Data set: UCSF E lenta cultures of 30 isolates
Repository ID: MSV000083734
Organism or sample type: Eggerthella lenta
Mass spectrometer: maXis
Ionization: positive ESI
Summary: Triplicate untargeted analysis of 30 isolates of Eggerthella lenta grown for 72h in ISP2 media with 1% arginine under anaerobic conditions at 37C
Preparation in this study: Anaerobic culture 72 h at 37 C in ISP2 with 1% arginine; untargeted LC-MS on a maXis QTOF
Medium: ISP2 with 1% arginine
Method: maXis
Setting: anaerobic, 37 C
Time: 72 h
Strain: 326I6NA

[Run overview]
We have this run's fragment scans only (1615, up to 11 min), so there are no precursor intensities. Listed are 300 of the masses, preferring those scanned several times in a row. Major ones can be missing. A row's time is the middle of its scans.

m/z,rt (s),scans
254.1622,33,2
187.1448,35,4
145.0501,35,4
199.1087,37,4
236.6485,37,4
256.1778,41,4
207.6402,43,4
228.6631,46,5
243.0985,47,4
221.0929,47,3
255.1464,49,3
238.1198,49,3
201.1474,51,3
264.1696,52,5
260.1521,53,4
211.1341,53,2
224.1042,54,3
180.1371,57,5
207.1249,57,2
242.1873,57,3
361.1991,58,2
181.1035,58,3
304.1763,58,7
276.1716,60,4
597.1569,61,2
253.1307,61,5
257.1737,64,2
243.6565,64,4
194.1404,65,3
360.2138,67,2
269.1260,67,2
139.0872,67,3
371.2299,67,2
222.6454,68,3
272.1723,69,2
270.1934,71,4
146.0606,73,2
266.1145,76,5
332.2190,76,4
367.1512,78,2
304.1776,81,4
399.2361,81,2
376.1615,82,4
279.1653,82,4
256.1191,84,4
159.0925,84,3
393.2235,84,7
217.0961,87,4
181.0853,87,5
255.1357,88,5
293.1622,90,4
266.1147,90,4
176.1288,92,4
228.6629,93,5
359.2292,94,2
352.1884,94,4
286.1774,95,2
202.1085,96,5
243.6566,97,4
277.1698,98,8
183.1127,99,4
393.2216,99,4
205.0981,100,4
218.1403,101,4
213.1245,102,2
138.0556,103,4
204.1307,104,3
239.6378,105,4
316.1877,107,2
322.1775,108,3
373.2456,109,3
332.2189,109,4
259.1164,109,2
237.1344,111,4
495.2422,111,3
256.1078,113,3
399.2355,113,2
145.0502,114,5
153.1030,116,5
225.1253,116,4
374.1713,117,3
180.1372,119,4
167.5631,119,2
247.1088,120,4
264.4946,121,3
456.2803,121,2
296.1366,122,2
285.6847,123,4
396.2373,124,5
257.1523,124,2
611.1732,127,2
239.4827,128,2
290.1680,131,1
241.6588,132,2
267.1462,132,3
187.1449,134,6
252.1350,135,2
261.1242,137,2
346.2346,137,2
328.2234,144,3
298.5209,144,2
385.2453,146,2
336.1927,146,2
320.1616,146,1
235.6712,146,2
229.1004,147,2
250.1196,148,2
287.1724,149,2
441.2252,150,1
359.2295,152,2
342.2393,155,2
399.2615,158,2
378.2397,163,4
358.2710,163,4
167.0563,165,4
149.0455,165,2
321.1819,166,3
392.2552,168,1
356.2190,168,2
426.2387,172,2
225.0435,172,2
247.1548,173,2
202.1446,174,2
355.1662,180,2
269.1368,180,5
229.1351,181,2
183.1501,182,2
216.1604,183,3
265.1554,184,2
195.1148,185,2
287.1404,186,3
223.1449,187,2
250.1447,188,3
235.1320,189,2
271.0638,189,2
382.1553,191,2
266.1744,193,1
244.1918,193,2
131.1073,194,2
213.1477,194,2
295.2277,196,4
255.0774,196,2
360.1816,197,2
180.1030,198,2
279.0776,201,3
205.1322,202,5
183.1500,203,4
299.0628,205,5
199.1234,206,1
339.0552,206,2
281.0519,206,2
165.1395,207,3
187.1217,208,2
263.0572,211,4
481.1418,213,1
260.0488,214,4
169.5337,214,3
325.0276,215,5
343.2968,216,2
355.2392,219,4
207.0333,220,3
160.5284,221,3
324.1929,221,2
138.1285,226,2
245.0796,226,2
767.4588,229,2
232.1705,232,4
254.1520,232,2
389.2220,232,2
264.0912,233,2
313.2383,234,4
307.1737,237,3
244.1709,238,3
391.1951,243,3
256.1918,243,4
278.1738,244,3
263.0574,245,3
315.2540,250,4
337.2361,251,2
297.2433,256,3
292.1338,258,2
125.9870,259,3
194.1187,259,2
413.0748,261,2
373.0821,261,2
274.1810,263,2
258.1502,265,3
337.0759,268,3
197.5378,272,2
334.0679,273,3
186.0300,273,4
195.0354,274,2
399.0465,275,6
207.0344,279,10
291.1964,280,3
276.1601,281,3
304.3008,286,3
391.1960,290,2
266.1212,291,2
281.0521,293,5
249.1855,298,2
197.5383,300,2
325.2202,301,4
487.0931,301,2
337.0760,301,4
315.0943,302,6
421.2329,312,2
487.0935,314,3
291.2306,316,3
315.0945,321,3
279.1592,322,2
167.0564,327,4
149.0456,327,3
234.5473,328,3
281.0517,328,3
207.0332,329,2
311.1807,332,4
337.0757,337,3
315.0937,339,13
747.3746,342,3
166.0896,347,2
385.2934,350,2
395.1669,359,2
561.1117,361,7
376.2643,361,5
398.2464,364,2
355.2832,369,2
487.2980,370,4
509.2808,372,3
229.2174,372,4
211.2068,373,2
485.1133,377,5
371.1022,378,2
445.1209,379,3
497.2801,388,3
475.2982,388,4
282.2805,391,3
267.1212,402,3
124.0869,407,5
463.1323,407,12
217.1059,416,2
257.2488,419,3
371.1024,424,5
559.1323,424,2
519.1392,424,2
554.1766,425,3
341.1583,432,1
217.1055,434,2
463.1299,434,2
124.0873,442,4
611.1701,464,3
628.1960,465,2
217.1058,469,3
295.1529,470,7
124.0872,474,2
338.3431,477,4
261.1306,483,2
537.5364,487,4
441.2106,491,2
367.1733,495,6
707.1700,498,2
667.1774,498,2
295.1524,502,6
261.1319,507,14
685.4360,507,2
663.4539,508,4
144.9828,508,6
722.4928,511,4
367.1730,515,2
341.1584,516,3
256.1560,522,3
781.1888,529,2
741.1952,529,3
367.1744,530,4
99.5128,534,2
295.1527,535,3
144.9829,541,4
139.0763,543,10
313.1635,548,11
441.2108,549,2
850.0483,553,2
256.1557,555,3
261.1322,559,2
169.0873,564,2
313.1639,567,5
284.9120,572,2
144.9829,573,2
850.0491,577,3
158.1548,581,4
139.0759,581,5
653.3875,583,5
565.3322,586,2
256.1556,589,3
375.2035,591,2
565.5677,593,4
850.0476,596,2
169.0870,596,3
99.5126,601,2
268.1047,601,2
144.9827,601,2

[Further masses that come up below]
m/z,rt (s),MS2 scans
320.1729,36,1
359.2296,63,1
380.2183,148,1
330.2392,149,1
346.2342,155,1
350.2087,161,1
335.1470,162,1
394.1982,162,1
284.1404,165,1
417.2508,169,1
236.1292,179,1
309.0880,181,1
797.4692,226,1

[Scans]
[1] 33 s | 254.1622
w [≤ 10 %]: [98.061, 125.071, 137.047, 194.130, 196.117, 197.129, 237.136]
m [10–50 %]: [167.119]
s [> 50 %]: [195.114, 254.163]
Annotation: Tentatively Verpacamide A, NC(N)=NCCCC1NC(=O)C2CCCN2C1=O or a related isomer (C11H19N5O2, [M+H]+). Estimated probability 0.67. Class: Carboxylic acids and derivatives.
Assigned peaks: 98.061 C5H8NO+ (loss of C6H12N4O); 125.071 C6H9N2O+ (loss of C5H11N3O); 167.119 C9H15N2O+ (loss of C2H5N3O); 194.130 C10H16N3O+ (loss of CH4N2O); 195.114 C10H15N2O2+ (loss of CH5N3); 197.129 C10H17N2O2+ (loss of CH3N3); 237.136 C11H17N4O2+ (loss of NH3); 254.163 precursor

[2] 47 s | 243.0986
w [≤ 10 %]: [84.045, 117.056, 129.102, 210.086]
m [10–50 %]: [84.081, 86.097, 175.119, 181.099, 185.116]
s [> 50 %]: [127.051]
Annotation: [M+H]+ of C10H14N2O5; probably Thymidine, Cc1cn(C2CC(O)C(CO)O2)c(=O)[nH]c1=O or a near isomer. Estimated probability 0.74.
Assigned peaks: 84.045 C4H6NO+ (loss of C6H9NO4); 84.081 C5H10N+ (loss of C5H5NO5); 86.097 C5H12N+ (loss of C5H3NO5); 117.056 C5H9O3+ (loss of C5H6N2O2); 127.051 C5H7N2O2+ (loss of C5H8O3); 129.102 C6H13N2O+ (loss of C4H2O4)
Structure candidates for C10H14N2O5 [M+H]+, most likely first: 0.37 Thymidine, Cc1cn(C2CC(O)C(CO)O2)c(=O)[nH]c1=O; 0.63 none of these

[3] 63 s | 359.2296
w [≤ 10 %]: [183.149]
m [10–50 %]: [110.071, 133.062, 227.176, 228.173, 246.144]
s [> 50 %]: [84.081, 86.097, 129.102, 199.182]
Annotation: Tentatively Ile-Leu-Asn, CCC(C)C(N)C(=O)NC(CC(C)C)C(=O)NC(CC(N)=O)C(=O)O or a related isomer (C16H30N4O5, [M+H]+). Estimated probability 0.51.
Assigned peaks: 84.081 C5H10N+; 86.097 C5H12N+; 110.071 C5H8N3+; 129.102 C6H13N2O+; 133.062 C4H9N2O3+; 183.149 C10H19N2O+ (loss of C6H12N2O4); 199.182 C11H23N2O+ (loss of C5H8N2O4); 227.176 C12H23N2O2+ (loss of C4H8N2O3); 246.144 C10H20N3O4+ (loss of C6H11NO)
Structure candidates for C16H30N4O5 [M+H]+, most likely first: 0.05 Ile-Leu-Asn, CCC(C)C(N)C(=O)NC(CC(C)C)C(=O)NC(CC(N)=O)C(=O)O; 0.04 Leu-Ile-Asn, CCC(C)C(NC(=O)C(N)CC(C)C)C(=O)NC(CC(N)=O)C(=O)O; 0.04 Leu-Leu-Asn, CC(C)CC(N)C(=O)NC(CC(C)C)C(=O)NC(CC(N)=O)C(=O)O; 0.03 Ile-Ile-Asn, CCC(C)C(N)C(=O)NC(C(=O)NC(CC(N)=O)C(=O)O)C(C)CC; 0.84 none of these

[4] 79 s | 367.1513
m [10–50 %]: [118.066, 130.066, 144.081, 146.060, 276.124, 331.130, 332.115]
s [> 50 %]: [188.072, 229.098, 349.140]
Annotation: [M+H]+ of C17H22N2O7; probably 1-beta-D-Glucopyranosyl-L-tryptophan, NC(Cc1cn(C2OC(CO)C(O)C(O)C2O)c2ccccc12)C(=O)O or a near isomer. Estimated probability 0.83.
Assigned peaks: 130.066 C9H8N+; 144.081 C10H10N+; 146.060 C9H8NO+; 188.072 C11H10NO2+ (loss of C6H13NO5); 229.098 C13H13N2O2+ (loss of C4H10O5); 276.124 C15H18NO4+ (loss of C2H5NO3); 331.130 C17H19N2O5+ (loss of 2 H2O); 332.115 C17H18NO6+ (loss of H2O + NH3); 349.140 C17H21N2O6+ (loss of H2O)

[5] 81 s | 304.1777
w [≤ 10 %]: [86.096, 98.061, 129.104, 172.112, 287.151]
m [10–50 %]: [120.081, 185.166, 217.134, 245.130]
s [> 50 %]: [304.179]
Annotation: [M+H]+ of C15H21N5O2; probably N=C(N)NCCCC1NC(=O)C(Cc2ccccc2)NC1=O or a near isomer. Estimated probability 0.72. Class: Carboxylic acids and derivatives.
Assigned peaks: 86.096 C5H12N+; 98.061 C5H8NO+; 120.081 C8H10N+ (loss of C7H12N4O2); 129.104 C6H13N2O+ (loss of C9H9N3O); 172.112 C12H14N+ (loss of C3H8N4O2); 217.134 C13H17N2O+ (loss of C2H5N3O); 245.130 C14H17N2O2+ (loss of CH5N3); 287.151 C15H19N4O2+ (loss of NH3); 304.179 precursor

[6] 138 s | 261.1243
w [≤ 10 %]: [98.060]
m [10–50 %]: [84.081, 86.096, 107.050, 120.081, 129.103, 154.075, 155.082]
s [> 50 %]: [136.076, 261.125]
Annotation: Tentatively cyclo(tyrosyl-prolyl), O=C1NC(Cc2ccc(O)cc2)C(=O)N2CCCC12 or a related isomer (C14H16N2O3, [M+H]+). Estimated probability 0.67.
Assigned peaks: 84.081 C5H10N+ (loss of C9H7NO3); 86.096 C5H12N+ (loss of C9H5NO3); 98.060 C5H8NO+ (loss of C9H9NO2); 107.050 C7H7O+ (loss of C7H10N2O2); 120.081 C8H10N+ (loss of C6H7NO3); 129.103 C6H13N2O+ (loss of C8H4O2); 136.076 C8H10NO+ (loss of C6H7NO2); 154.075 C7H10N2O2+•; 155.082 C7H11N2O2+ (loss of C7H6O); 261.125 precursor

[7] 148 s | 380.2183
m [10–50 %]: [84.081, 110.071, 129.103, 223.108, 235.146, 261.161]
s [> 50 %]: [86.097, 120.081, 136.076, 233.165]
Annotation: Tentatively Leu-Phe-Thr, CC(C)CC(N)C(=O)NC(Cc1ccccc1)C(=O)NC(C(=O)O)C(C)O or a related isomer (C19H29N3O5, [M+H]+). Estimated probability 0.52.
Assigned peaks: 84.081 C5H10N+; 86.097 C5H12N+; 110.071 C5H8N3+; 120.081 C8H10N+; 129.103 C6H13N2O+; 136.076 C8H10NO+; 223.108 C11H15N2O3+ (loss of C8H15NO2); 233.165 C14H21N2O+ (loss of C5H9NO4); 235.146 C13H19N2O2+ (loss of C6H11NO3); 261.161 C15H21N2O2+ (loss of C4H9NO3)
Structure candidates for C19H29N3O5 [M+H]+, most likely first: 0.10 Leu-Phe-Thr, CC(C)CC(N)C(=O)NC(Cc1ccccc1)C(=O)NC(C(=O)O)C(C)O; 0.90 none of these

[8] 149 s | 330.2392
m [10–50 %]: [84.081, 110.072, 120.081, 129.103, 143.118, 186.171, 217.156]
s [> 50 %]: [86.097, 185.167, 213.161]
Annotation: Tentatively Ile-Val-Val, CCC(C)C(N)C(=O)NC(C(=O)NC(C(=O)O)C(C)C)C(C)C or a related isomer (C16H31N3O4, [M+H]+). Estimated probability 0.51.
Assigned peaks: 84.081 C5H10N+; 86.097 C5H12N+; 110.072 C5H8N3+; 120.081 C8H10N+; 129.103 C6H13N2O+; 143.118 C7H15N2O+ (loss of C9H17NO3); 213.161 C11H21N2O2+ (loss of C5H11NO2); 217.156 C10H21N2O3+ (loss of C6H11NO)

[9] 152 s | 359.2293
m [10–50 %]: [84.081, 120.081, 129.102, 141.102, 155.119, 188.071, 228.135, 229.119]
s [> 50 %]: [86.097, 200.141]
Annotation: Tentatively Leu-Asn-Ile, CCC(C)C(NC(=O)C(CC(N)=O)NC(=O)C(N)CC(C)C)C(=O)O or a related isomer (C16H30N4O5, [M+H]+). Estimated probability 0.51.
Assigned peaks: 84.081 C5H10N+; 86.097 C5H12N+; 120.081 C8H10N+; 129.102 C6H13N2O+; 141.102 C7H13N2O+; 155.119 C8H15N2O+; 188.071 C11H10NO2+; 200.141 C9H18N3O2+ (loss of C7H13NO3); 228.135 C10H18N3O3+ (loss of C6H13NO2); 229.119 C10H17N2O4+ (loss of C6H14N2O)

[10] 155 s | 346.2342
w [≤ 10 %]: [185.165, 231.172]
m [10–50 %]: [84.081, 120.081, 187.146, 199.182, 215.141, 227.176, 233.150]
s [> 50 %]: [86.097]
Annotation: Tentatively Ile-Thr-Leu, CCC(C)C(N)C(=O)NC(C(=O)NC(CC(C)C)C(=O)O)C(C)O or a related isomer (C16H31N3O5, [M+H]+). Estimated probability 0.51. Class: Polypeptides.
Assigned peaks: 84.081 C5H10N+; 86.097 C5H12N+; 120.081 C8H10N+; 185.165 C10H21N2O+ (loss of C6H11NO4); 187.146 C9H19N2O2+ (loss of C7H13NO3); 199.182 C11H23N2O+ (loss of C5H9NO4); 215.141 C10H19N2O3+ (loss of C6H13NO2); 227.176 C12H23N2O2+ (loss of C4H9NO3); 231.172 C11H23N2O3+ (loss of C5H9NO2); 233.150 C10H21N2O4+ (loss of C6H11NO)

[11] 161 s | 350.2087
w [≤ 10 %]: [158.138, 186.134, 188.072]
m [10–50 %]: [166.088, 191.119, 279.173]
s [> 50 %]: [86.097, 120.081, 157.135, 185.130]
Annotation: Tentatively Ala-Leu-Phe, CC(C)CC(NC(=O)C(C)N)C(=O)NC(Cc1ccccc1)C(=O)O or a related isomer (C18H27N3O4, [M+H]+). Estimated probability 0.53. Class: Polypeptides.
Assigned peaks: 86.097 C5H12N+; 120.081 C8H10N+; 157.135 C8H17N2O+ (loss of C10H11NO3); 185.130 C9H17N2O2+ (loss of C9H11NO2); 191.119 C11H15N2O+ (loss of C7H13NO3); 279.173 C18H21N3+•
Structure candidates for C18H27N3O4 [M+H]+, most likely first: 0.40 Ala-Leu-Phe, CC(C)CC(NC(=O)C(C)N)C(=O)NC(Cc1ccccc1)C(=O)O; 0.04 Ala-Ile-Phe, CCC(C)C(NC(=O)C(C)N)C(=O)NC(Cc1ccccc1)C(=O)O; 0.03 Ala-Phe-Leu, CC(C)CC(NC(=O)C(Cc1ccccc1)NC(=O)C(C)N)C(=O)O; 0.53 none of these

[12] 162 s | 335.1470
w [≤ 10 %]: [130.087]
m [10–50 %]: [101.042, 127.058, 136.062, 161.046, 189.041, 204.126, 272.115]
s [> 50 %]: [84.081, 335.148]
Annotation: Tentatively Lipoyllysine, NC(CCCCNC(=O)CCCCC1CCSS1)C(=O)O (C14H26N2O3S2, [M+H]+). Estimated probability 0.57. Class: Dithiolanes.
Assigned peaks: 84.081 C5H10N+; 101.042 C5H9S+; 127.058 C7H11S+; 130.087 C6H12NO2+; 136.062 C7H8N2O+•; 161.046 C7H13S2+ (loss of C7H14N2O3); 189.041 C8H13OS2+ (loss of C6H14N2O2); 204.126 C12H16N2O+•; 272.115 C13H22NOS2+ (loss of CH5NO2); 335.148 precursor
Structure candidates for C14H26N2O3S2 [M+H]+, most likely first: 0.57 Lipoyllysine, NC(CCCCNC(=O)CCCCC1CCSS1)C(=O)O; 0.43 none of these

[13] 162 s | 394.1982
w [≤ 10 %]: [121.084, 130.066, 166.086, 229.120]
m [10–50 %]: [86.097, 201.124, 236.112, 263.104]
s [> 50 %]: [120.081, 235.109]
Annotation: Tentatively Leu-Phe-Asp, CC(C)CC(N)C(=O)NC(Cc1ccccc1)C(=O)NC(CC(=O)O)C(=O)O or a related isomer (C19H27N3O6, [M+H]+). Estimated probability 0.51.
Assigned peaks: 86.097 C5H12N+; 120.081 C8H10N+; 130.066 C9H8N+; 166.086 C9H12NO2+; 201.124 C9H17N2O3+ (loss of C10H11NO3); 235.109 C12H15N2O3+ (loss of C7H13NO3); 263.104 C13H15N2O4+ (loss of C6H13NO2)

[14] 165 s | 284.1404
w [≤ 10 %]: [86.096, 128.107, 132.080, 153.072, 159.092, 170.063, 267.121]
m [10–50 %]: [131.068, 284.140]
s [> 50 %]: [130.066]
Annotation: [M+H]+ of C16H17N3O2. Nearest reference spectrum cyclo(L-Trp-L-Pro), c1[nH]c2ccccc2c1CC1NC(=O)C2CCCN2C1=O; the fit is partial, so an isomer is as likely.
Assigned peaks: 130.066 C9H8N+ (loss of C7H10N2O2); 159.092 C10H11N2+ (loss of C6H7NO2); 284.140 precursor

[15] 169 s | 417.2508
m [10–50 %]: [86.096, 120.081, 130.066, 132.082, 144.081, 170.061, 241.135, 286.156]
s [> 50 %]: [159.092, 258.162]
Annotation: Tentatively CCC(C)C(NC(=O)C(NC(=O)C(N)Cc1c[nH]c2ccccc12)C(C)C)C(=O)O or a related isomer (C22H32N4O4, [M+H]+). Estimated probability 0.52.
Assigned peaks: 86.096 C5H12N+; 120.081 C8H10N+; 130.066 C9H8N+; 132.082 C9H10N+; 144.081 C10H10N+; 159.092 C10H11N2+; 170.061 C11H8NO+; 241.135 C15H17N2O+ (loss of C7H16N2O3); 286.156 C16H20N3O2+ (loss of C6H13NO2)
Structure candidates for C22H32N4O4 [M+H]+, most likely first: 0.37 CCC(C)C(NC(=O)C(NC(=O)C(N)Cc1c[nH]c2ccccc12)C(C)C)C(=O)O; 0.17 CC(C)CC(NC(=O)C(NC(=O)C(N)Cc1c[nH]c2ccccc12)C(C)C)C(=O)O; 0.46 none of these

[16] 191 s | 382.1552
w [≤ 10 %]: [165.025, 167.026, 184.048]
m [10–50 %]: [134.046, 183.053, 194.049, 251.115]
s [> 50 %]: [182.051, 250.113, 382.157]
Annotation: Likely CSc1nc(NCC=C(C)C)c2ncn(C3OC(CO)C(O)C3O)c2n1 (C16H23N5O4S, [M+H]+). Estimated probability 0.74.
Assigned peaks: 182.051 C6H8N5S+; 250.113 C11H16N5S+ (*n1cnc2c(NCC=C(C)C)nc(SC)nc21); 382.157 precursor
Structure candidates for C16H23N5O4S [M+H]+, most likely first: 0.74 CSc1nc(NCC=C(C)C)c2ncn(C3OC(CO)C(O)C3O)c2n1; 0.26 none of these

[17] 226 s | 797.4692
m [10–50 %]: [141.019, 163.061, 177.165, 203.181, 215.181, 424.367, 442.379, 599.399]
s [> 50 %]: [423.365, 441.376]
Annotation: Tentatively Soyasaponin III, CC1(C)CC(O)C2(C)CCC3(C)C(=CCC4C5(C)CCC(OC6OC(C(=O)O)C(O)C(O)C6OC6OC(CO)C(O)C(O)C6O)C(C)(CO)C5CCC43C)C2C1 or a related isomer (C42H68O14, [M+H]+). Estimated probability 0.67. Class: Prenol lipids.
Assigned peaks: 141.019 C6H5O4+; 163.061 C6H11O5+; 177.165 C13H21+; 203.181 C15H23+; 215.181 C16H23+; 423.365 C30H47O+; 441.376 C30H49O2+

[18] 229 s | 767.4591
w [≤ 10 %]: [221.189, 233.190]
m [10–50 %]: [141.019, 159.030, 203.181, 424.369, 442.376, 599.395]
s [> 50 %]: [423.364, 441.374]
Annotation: [M+H]+ of C41H66O13; probably Soyasaponin IV, CC1(C)CC(O)C2(C)CCC3(C)C(=CCC4C5(C)CCC(OC6OC(C(=O)O)C(O)C(O)C6OC6OCC(O)C(O)C6O)C(C)(CO)C5CCC43C)C2C1 or a near isomer. Estimated probability 0.83.
Assigned peaks: 141.019 C6H5O4+; 159.030 C6H7O5+; 203.181 C15H23+; 233.190 C16H25O+; 423.364 C30H47O+; 441.374 C30H49O2+; 599.395 C36H55O7+ (loss of C5H12O6)
Structure candidates for C41H66O13 [M+H]+, most likely first: 0.30 Soyasaponin IV, CC1(C)CC(O)C2(C)CCC3(C)C(=CCC4C5(C)CCC(OC6OC(C(=O)O)C(O)C(O)C6OC6OCC(O)C(O)C6O)C(C)(CO)C5CCC43C)C2C1; 0.05 CC1(C)CC(O)C2(C)CCC3(C)C(=CCC4C5(C)CCC(OC6OC(C(=O)O)C(O)C(O)C6OC6OC(CO)C(O)C6O)C(C)(CO)C5CCC43C)C2C1; 0.65 none of these

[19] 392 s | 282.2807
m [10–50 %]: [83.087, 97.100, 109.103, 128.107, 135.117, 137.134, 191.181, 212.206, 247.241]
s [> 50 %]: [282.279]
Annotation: Likely the lipid FA 18:1 amide (C18H35NO, [M+H]+).

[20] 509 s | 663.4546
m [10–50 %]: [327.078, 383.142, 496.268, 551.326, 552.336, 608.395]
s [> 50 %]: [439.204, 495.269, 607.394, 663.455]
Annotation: Tentative: Tris(2,4-di-tert-butylphenyl)phosphate (C42H63O4P, [M+H]+), CC(C)(C)c1ccc(OP(=O)(Oc2ccc(C(C)(C)C)cc2C(C)(C)C)Oc2ccc(C(C)(C)C)cc2C(C)(C)C)c(C(C)(C)C)c1, or a close isomer.
Assigned peaks: 327.078 C18H16O4P+; 383.142 C22H24O4P+; 439.204 C26H32O4P+; 495.269 C30H40O4P+ (loss of C12H24); 551.326 C34H48O4P+ (loss of C8H16); 552.336 C34H49O4P+•; 607.394 C38H56O4P+ (loss of C4H8); 663.455 precursor

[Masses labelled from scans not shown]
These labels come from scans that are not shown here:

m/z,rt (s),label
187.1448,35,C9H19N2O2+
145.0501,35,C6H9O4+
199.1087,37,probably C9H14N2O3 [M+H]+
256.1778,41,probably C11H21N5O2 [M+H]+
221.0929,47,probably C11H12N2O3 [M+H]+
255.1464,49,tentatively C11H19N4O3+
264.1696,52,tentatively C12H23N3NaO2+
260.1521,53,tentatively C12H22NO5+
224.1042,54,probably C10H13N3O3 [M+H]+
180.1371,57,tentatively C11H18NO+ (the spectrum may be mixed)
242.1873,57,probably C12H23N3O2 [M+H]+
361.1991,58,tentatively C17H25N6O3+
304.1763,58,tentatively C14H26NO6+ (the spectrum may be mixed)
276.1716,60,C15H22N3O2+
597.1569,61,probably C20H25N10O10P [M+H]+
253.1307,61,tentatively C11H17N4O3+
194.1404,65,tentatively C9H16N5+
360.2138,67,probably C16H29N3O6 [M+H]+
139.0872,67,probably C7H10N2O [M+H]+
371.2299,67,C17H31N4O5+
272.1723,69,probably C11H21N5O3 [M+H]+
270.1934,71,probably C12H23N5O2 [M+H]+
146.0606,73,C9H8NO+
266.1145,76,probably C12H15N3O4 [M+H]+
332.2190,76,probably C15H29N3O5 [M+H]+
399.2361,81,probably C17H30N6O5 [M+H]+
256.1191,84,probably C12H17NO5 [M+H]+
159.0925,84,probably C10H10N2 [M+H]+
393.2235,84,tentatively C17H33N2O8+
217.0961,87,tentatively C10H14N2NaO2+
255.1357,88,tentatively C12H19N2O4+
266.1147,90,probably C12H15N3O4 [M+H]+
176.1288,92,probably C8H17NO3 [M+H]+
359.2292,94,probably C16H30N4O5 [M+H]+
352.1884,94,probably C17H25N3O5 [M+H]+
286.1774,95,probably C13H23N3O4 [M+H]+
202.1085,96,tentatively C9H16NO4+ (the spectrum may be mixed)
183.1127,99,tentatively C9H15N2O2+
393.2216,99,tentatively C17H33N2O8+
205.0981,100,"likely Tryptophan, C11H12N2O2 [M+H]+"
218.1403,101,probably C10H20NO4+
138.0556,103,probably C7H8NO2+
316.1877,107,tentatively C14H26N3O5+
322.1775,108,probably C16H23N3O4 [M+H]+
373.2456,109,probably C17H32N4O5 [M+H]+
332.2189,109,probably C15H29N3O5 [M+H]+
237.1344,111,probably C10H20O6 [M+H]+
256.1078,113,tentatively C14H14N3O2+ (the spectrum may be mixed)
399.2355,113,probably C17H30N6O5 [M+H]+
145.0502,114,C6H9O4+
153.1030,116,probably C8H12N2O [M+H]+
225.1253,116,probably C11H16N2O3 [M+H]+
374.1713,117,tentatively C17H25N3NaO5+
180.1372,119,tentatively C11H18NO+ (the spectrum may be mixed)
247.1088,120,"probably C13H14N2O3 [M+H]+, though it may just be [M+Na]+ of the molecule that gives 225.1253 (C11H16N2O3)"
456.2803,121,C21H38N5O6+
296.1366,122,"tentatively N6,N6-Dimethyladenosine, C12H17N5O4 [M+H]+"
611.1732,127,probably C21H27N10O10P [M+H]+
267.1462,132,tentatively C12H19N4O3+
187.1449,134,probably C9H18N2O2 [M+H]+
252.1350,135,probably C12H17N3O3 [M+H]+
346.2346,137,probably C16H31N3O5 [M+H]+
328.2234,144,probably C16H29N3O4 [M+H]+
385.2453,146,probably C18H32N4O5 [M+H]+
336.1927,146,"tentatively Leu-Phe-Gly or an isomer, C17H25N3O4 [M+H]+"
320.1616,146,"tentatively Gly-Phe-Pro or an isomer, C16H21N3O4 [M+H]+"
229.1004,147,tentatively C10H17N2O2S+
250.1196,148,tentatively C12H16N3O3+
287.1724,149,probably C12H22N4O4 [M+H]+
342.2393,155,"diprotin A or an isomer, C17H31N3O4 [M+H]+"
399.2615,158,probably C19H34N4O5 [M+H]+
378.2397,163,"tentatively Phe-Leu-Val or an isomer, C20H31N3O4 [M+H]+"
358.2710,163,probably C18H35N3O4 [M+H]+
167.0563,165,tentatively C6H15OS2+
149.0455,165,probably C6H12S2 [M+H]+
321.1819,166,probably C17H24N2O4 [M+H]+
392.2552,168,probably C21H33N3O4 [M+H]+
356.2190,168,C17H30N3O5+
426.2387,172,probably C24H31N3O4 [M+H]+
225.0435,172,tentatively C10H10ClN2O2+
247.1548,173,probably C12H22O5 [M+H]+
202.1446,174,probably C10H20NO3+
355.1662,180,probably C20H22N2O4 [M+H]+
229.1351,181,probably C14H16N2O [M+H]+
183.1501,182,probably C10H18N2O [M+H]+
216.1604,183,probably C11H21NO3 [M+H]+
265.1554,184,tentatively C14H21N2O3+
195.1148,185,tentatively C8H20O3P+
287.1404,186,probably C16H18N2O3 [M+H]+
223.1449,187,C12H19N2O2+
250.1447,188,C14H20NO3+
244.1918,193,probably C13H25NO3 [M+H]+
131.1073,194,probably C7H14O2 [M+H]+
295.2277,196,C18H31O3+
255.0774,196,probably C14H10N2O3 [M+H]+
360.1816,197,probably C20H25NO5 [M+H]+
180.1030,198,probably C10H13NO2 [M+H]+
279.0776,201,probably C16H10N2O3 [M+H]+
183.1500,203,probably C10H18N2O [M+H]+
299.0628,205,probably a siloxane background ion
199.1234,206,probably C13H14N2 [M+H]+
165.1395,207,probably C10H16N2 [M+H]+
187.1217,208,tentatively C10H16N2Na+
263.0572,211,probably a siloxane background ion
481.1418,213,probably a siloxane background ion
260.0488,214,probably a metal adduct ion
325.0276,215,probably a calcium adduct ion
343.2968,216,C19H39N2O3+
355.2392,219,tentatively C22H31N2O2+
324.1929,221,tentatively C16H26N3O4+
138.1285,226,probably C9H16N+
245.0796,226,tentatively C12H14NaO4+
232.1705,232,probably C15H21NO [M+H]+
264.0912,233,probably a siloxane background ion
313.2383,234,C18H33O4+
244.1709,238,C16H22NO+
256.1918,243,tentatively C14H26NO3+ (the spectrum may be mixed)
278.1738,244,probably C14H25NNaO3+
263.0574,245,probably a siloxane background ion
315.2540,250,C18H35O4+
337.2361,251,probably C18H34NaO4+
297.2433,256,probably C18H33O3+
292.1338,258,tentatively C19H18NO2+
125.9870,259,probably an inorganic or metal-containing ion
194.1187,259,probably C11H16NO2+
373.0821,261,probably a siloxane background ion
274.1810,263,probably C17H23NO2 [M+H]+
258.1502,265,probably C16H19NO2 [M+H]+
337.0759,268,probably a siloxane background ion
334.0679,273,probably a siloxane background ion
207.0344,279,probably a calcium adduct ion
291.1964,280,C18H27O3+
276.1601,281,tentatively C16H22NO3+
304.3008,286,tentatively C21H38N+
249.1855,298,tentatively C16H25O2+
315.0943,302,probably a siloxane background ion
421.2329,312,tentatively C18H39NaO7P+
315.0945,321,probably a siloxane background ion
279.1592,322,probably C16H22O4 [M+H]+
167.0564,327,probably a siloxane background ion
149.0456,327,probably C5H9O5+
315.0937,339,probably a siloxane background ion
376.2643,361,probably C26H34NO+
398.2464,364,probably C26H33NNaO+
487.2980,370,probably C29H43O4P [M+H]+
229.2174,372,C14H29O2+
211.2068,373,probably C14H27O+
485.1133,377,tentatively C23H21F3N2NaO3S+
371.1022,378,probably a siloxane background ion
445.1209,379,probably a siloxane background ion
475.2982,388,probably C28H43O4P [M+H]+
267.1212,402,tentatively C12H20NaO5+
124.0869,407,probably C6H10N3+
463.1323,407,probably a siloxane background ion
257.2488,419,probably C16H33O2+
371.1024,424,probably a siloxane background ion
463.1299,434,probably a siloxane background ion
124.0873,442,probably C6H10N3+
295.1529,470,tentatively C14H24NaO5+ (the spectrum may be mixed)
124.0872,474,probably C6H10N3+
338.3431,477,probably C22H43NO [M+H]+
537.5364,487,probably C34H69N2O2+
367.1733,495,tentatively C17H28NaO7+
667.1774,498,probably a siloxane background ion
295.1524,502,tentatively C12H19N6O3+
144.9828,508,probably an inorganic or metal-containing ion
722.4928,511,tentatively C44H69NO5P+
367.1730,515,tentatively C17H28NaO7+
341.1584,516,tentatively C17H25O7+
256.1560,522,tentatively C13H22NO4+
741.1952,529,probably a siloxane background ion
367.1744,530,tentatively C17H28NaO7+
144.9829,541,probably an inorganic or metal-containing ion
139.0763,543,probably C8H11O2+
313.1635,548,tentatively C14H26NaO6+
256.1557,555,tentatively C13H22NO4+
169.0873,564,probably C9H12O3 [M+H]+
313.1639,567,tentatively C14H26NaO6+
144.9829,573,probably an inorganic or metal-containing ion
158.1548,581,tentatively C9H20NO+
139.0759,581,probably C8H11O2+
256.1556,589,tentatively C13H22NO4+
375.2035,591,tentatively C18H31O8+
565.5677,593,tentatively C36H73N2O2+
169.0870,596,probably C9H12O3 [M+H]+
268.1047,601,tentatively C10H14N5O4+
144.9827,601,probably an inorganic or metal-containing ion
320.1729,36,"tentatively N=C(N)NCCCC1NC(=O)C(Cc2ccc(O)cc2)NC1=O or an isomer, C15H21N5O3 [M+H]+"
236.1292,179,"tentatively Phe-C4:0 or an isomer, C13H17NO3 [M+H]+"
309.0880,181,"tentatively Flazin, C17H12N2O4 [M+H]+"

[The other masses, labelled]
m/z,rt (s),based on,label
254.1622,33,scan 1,"tentatively Verpacamide A or an isomer, C11H19N5O2 [M+H]+"
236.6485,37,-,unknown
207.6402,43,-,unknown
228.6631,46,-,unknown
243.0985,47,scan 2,"likely Thymidine or an isomer, C10H14N2O5 [M+H]+"
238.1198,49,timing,probably [M+NH4]+ of the molecule that gives 221.0929 (C11H12N2O3)
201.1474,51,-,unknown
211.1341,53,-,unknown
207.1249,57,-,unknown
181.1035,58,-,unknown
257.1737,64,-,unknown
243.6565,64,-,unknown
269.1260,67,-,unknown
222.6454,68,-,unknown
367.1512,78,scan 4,"likely 1-beta-D-Glucopyranosyl-L-tryptophan or an isomer, C17H22N2O7 [M+H]+"
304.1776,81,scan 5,"likely N=C(N)NCCCC1NC(=O)C(Cc2ccccc2)NC1=O or an isomer, C15H21N5O2 [M+H]+"
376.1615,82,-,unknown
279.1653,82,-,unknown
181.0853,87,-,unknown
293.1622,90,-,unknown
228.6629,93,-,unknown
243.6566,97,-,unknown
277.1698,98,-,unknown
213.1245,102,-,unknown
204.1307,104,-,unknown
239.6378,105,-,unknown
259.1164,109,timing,probably [M+Na]+ of the molecule that gives 237.1344 (C10H20O6)
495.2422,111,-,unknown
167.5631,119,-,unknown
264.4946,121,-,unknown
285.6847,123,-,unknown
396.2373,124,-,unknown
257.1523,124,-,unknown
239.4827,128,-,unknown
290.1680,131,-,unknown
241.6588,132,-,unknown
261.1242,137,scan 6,"tentatively cyclo(tyrosyl-prolyl) or an isomer, C14H16N2O3 [M+H]+"
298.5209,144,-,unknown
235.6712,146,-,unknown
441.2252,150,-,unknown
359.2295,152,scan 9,"tentatively Leu-Asn-Ile or an isomer, C16H30N4O5 [M+H]+"
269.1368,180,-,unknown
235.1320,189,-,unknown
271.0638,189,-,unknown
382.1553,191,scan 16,"likely CSc1nc(NCC=C(C)C)c2ncn(C3OC(CO)C(O)C3O)c2n1, C16H23N5O4S [M+H]+"
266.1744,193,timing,probably [M+Na]+ of the molecule that gives 244.1918 (C13H25NO3)
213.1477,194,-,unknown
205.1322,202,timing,probably [M+Na]+ of the molecule that gives 183.1500 (C10H18N2O)
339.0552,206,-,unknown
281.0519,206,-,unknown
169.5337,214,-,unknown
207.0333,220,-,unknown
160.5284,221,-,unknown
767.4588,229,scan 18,"likely Soyasaponin IV or an isomer, C41H66O13 [M+H]+"
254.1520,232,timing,probably [M+Na]+ of the molecule that gives 232.1705 (C15H21NO)
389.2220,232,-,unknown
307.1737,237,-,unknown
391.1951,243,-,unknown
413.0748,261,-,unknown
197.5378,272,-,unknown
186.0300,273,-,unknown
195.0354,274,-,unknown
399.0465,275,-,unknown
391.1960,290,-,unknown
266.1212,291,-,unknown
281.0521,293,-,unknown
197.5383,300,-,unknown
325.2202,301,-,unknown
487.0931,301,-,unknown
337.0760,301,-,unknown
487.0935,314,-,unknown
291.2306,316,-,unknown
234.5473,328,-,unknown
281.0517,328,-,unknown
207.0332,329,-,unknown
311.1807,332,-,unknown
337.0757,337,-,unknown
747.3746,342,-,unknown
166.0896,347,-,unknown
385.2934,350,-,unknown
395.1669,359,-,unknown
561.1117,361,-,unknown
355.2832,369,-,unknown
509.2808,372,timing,probably [M+Na]+ of the molecule that gives 487.2980 (C29H43O4P)
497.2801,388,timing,probably [M+Na]+ of the molecule that gives 475.2982 (C28H43O4P)
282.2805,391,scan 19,"likely FA 18:1 amide, C18H35NO [M+H]+, usually a lab contaminant"
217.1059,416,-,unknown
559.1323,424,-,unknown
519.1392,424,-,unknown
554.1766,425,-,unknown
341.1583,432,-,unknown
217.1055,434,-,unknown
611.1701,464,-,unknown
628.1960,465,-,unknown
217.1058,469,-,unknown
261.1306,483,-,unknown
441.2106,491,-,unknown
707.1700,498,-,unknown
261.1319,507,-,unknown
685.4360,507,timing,"probably [M+Na]+ of the molecule that gives 663.4539 (tentatively Tris(2,4-di-tert-butylphenyl)phosphate or an isomer), usually a lab contaminant"
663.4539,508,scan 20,"tentatively Tris(2,4-di-tert-butylphenyl)phosphate or an isomer, C42H63O4P [M+H]+, usually a lab contaminant"
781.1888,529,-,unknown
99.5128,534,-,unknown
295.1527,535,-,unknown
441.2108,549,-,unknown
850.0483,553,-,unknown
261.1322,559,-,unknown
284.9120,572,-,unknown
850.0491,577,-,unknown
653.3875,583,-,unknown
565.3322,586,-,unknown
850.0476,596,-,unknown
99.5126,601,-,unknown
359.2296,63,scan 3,"tentatively Ile-Leu-Asn or an isomer, C16H30N4O5 [M+H]+"
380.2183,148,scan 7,"tentatively Leu-Phe-Thr or an isomer, C19H29N3O5 [M+H]+"
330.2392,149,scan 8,"tentatively Ile-Val-Val or an isomer, C16H31N3O4 [M+H]+"
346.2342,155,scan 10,"tentatively Ile-Thr-Leu or an isomer, C16H31N3O5 [M+H]+"
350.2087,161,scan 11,"tentatively Ala-Leu-Phe or an isomer, C18H27N3O4 [M+H]+"
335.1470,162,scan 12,"tentatively Lipoyllysine, C14H26N2O3S2 [M+H]+"
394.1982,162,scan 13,"tentatively Leu-Phe-Asp or an isomer, C19H27N3O6 [M+H]+"
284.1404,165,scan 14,"tentatively cyclo(L-Trp-L-Pro) or an isomer, C16H17N3O2 [M+H]+"
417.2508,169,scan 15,"tentatively CCC(C)C(NC(=O)C(NC(=O)C(N)Cc1c[nH]c2ccccc12)C(C)C)C(=O)O or an isomer, C22H32N4O4 [M+H]+"
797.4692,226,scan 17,"tentatively Soyasaponin III or an isomer, C42H68O14 [M+H]+"

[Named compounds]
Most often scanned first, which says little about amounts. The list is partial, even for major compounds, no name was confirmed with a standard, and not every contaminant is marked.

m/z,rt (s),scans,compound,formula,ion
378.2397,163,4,tentatively Phe-Leu-Val or an isomer,C20H31N3O4,[M+H]+
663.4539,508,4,"tentatively Tris(2,4-di-tert-butylphenyl)phosphate or an isomer, usually a lab contaminant",C42H63O4P,[M+H]+
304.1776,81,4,likely N=C(N)NCCCC1NC(=O)C(Cc2ccccc2)NC1=O or an isomer,C15H21N5O2,[M+H]+
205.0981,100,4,likely Tryptophan,C11H12N2O2,[M+H]+
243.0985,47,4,likely Thymidine or an isomer,C10H14N2O5,[M+H]+
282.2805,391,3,"likely FA 18:1 amide, usually a lab contaminant",C18H35NO,[M+H]+
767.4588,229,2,likely Soyasaponin IV or an isomer,C41H66O13,[M+H]+
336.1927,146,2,tentatively Leu-Phe-Gly or an isomer,C17H25N3O4,[M+H]+
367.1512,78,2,likely 1-beta-D-Glucopyranosyl-L-tryptophan or an isomer,C17H22N2O7,[M+H]+
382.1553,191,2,likely CSc1nc(NCC=C(C)C)c2ncn(C3OC(CO)C(O)C3O)c2n1,C16H23N5O4S,[M+H]+
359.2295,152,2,tentatively Leu-Asn-Ile or an isomer,C16H30N4O5,[M+H]+
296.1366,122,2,"tentatively N6,N6-Dimethyladenosine",C12H17N5O4,[M+H]+
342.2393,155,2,diprotin A or an isomer,C17H31N3O4,[M+H]+
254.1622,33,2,tentatively Verpacamide A or an isomer,C11H19N5O2,[M+H]+
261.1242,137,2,tentatively cyclo(tyrosyl-prolyl) or an isomer,C14H16N2O3,[M+H]+
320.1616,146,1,tentatively Gly-Phe-Pro or an isomer,C16H21N3O4,[M+H]+
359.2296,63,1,tentatively Ile-Leu-Asn or an isomer,C16H30N4O5,[M+H]+
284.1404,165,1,tentatively cyclo(L-Trp-L-Pro) or an isomer,C16H17N3O2,[M+H]+
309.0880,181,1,tentatively Flazin,C17H12N2O4,[M+H]+
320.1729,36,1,tentatively N=C(N)NCCCC1NC(=O)C(Cc2ccc(O)cc2)NC1=O or an isomer,C15H21N5O3,[M+H]+
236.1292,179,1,tentatively Phe-C4:0 or an isomer,C13H17NO3,[M+H]+
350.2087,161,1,tentatively Ala-Leu-Phe or an isomer,C18H27N3O4,[M+H]+
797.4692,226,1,tentatively Soyasaponin III or an isomer,C42H68O14,[M+H]+
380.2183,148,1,tentatively Leu-Phe-Thr or an isomer,C19H29N3O5,[M+H]+
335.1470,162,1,tentatively Lipoyllysine,C14H26N2O3S2,[M+H]+
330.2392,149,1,tentatively Ile-Val-Val or an isomer,C16H31N3O4,[M+H]+
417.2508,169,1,tentatively CCC(C)C(NC(=O)C(NC(=O)C(N)Cc1c[nH]c2ccccc12)C(C)C)C(=O)O or an isomer,C22H32N4O4,[M+H]+
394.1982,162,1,tentatively Leu-Phe-Asp or an isomer,C19H27N3O6,[M+H]+
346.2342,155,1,tentatively Ile-Thr-Leu or an isomer,C16H31N3O5,[M+H]+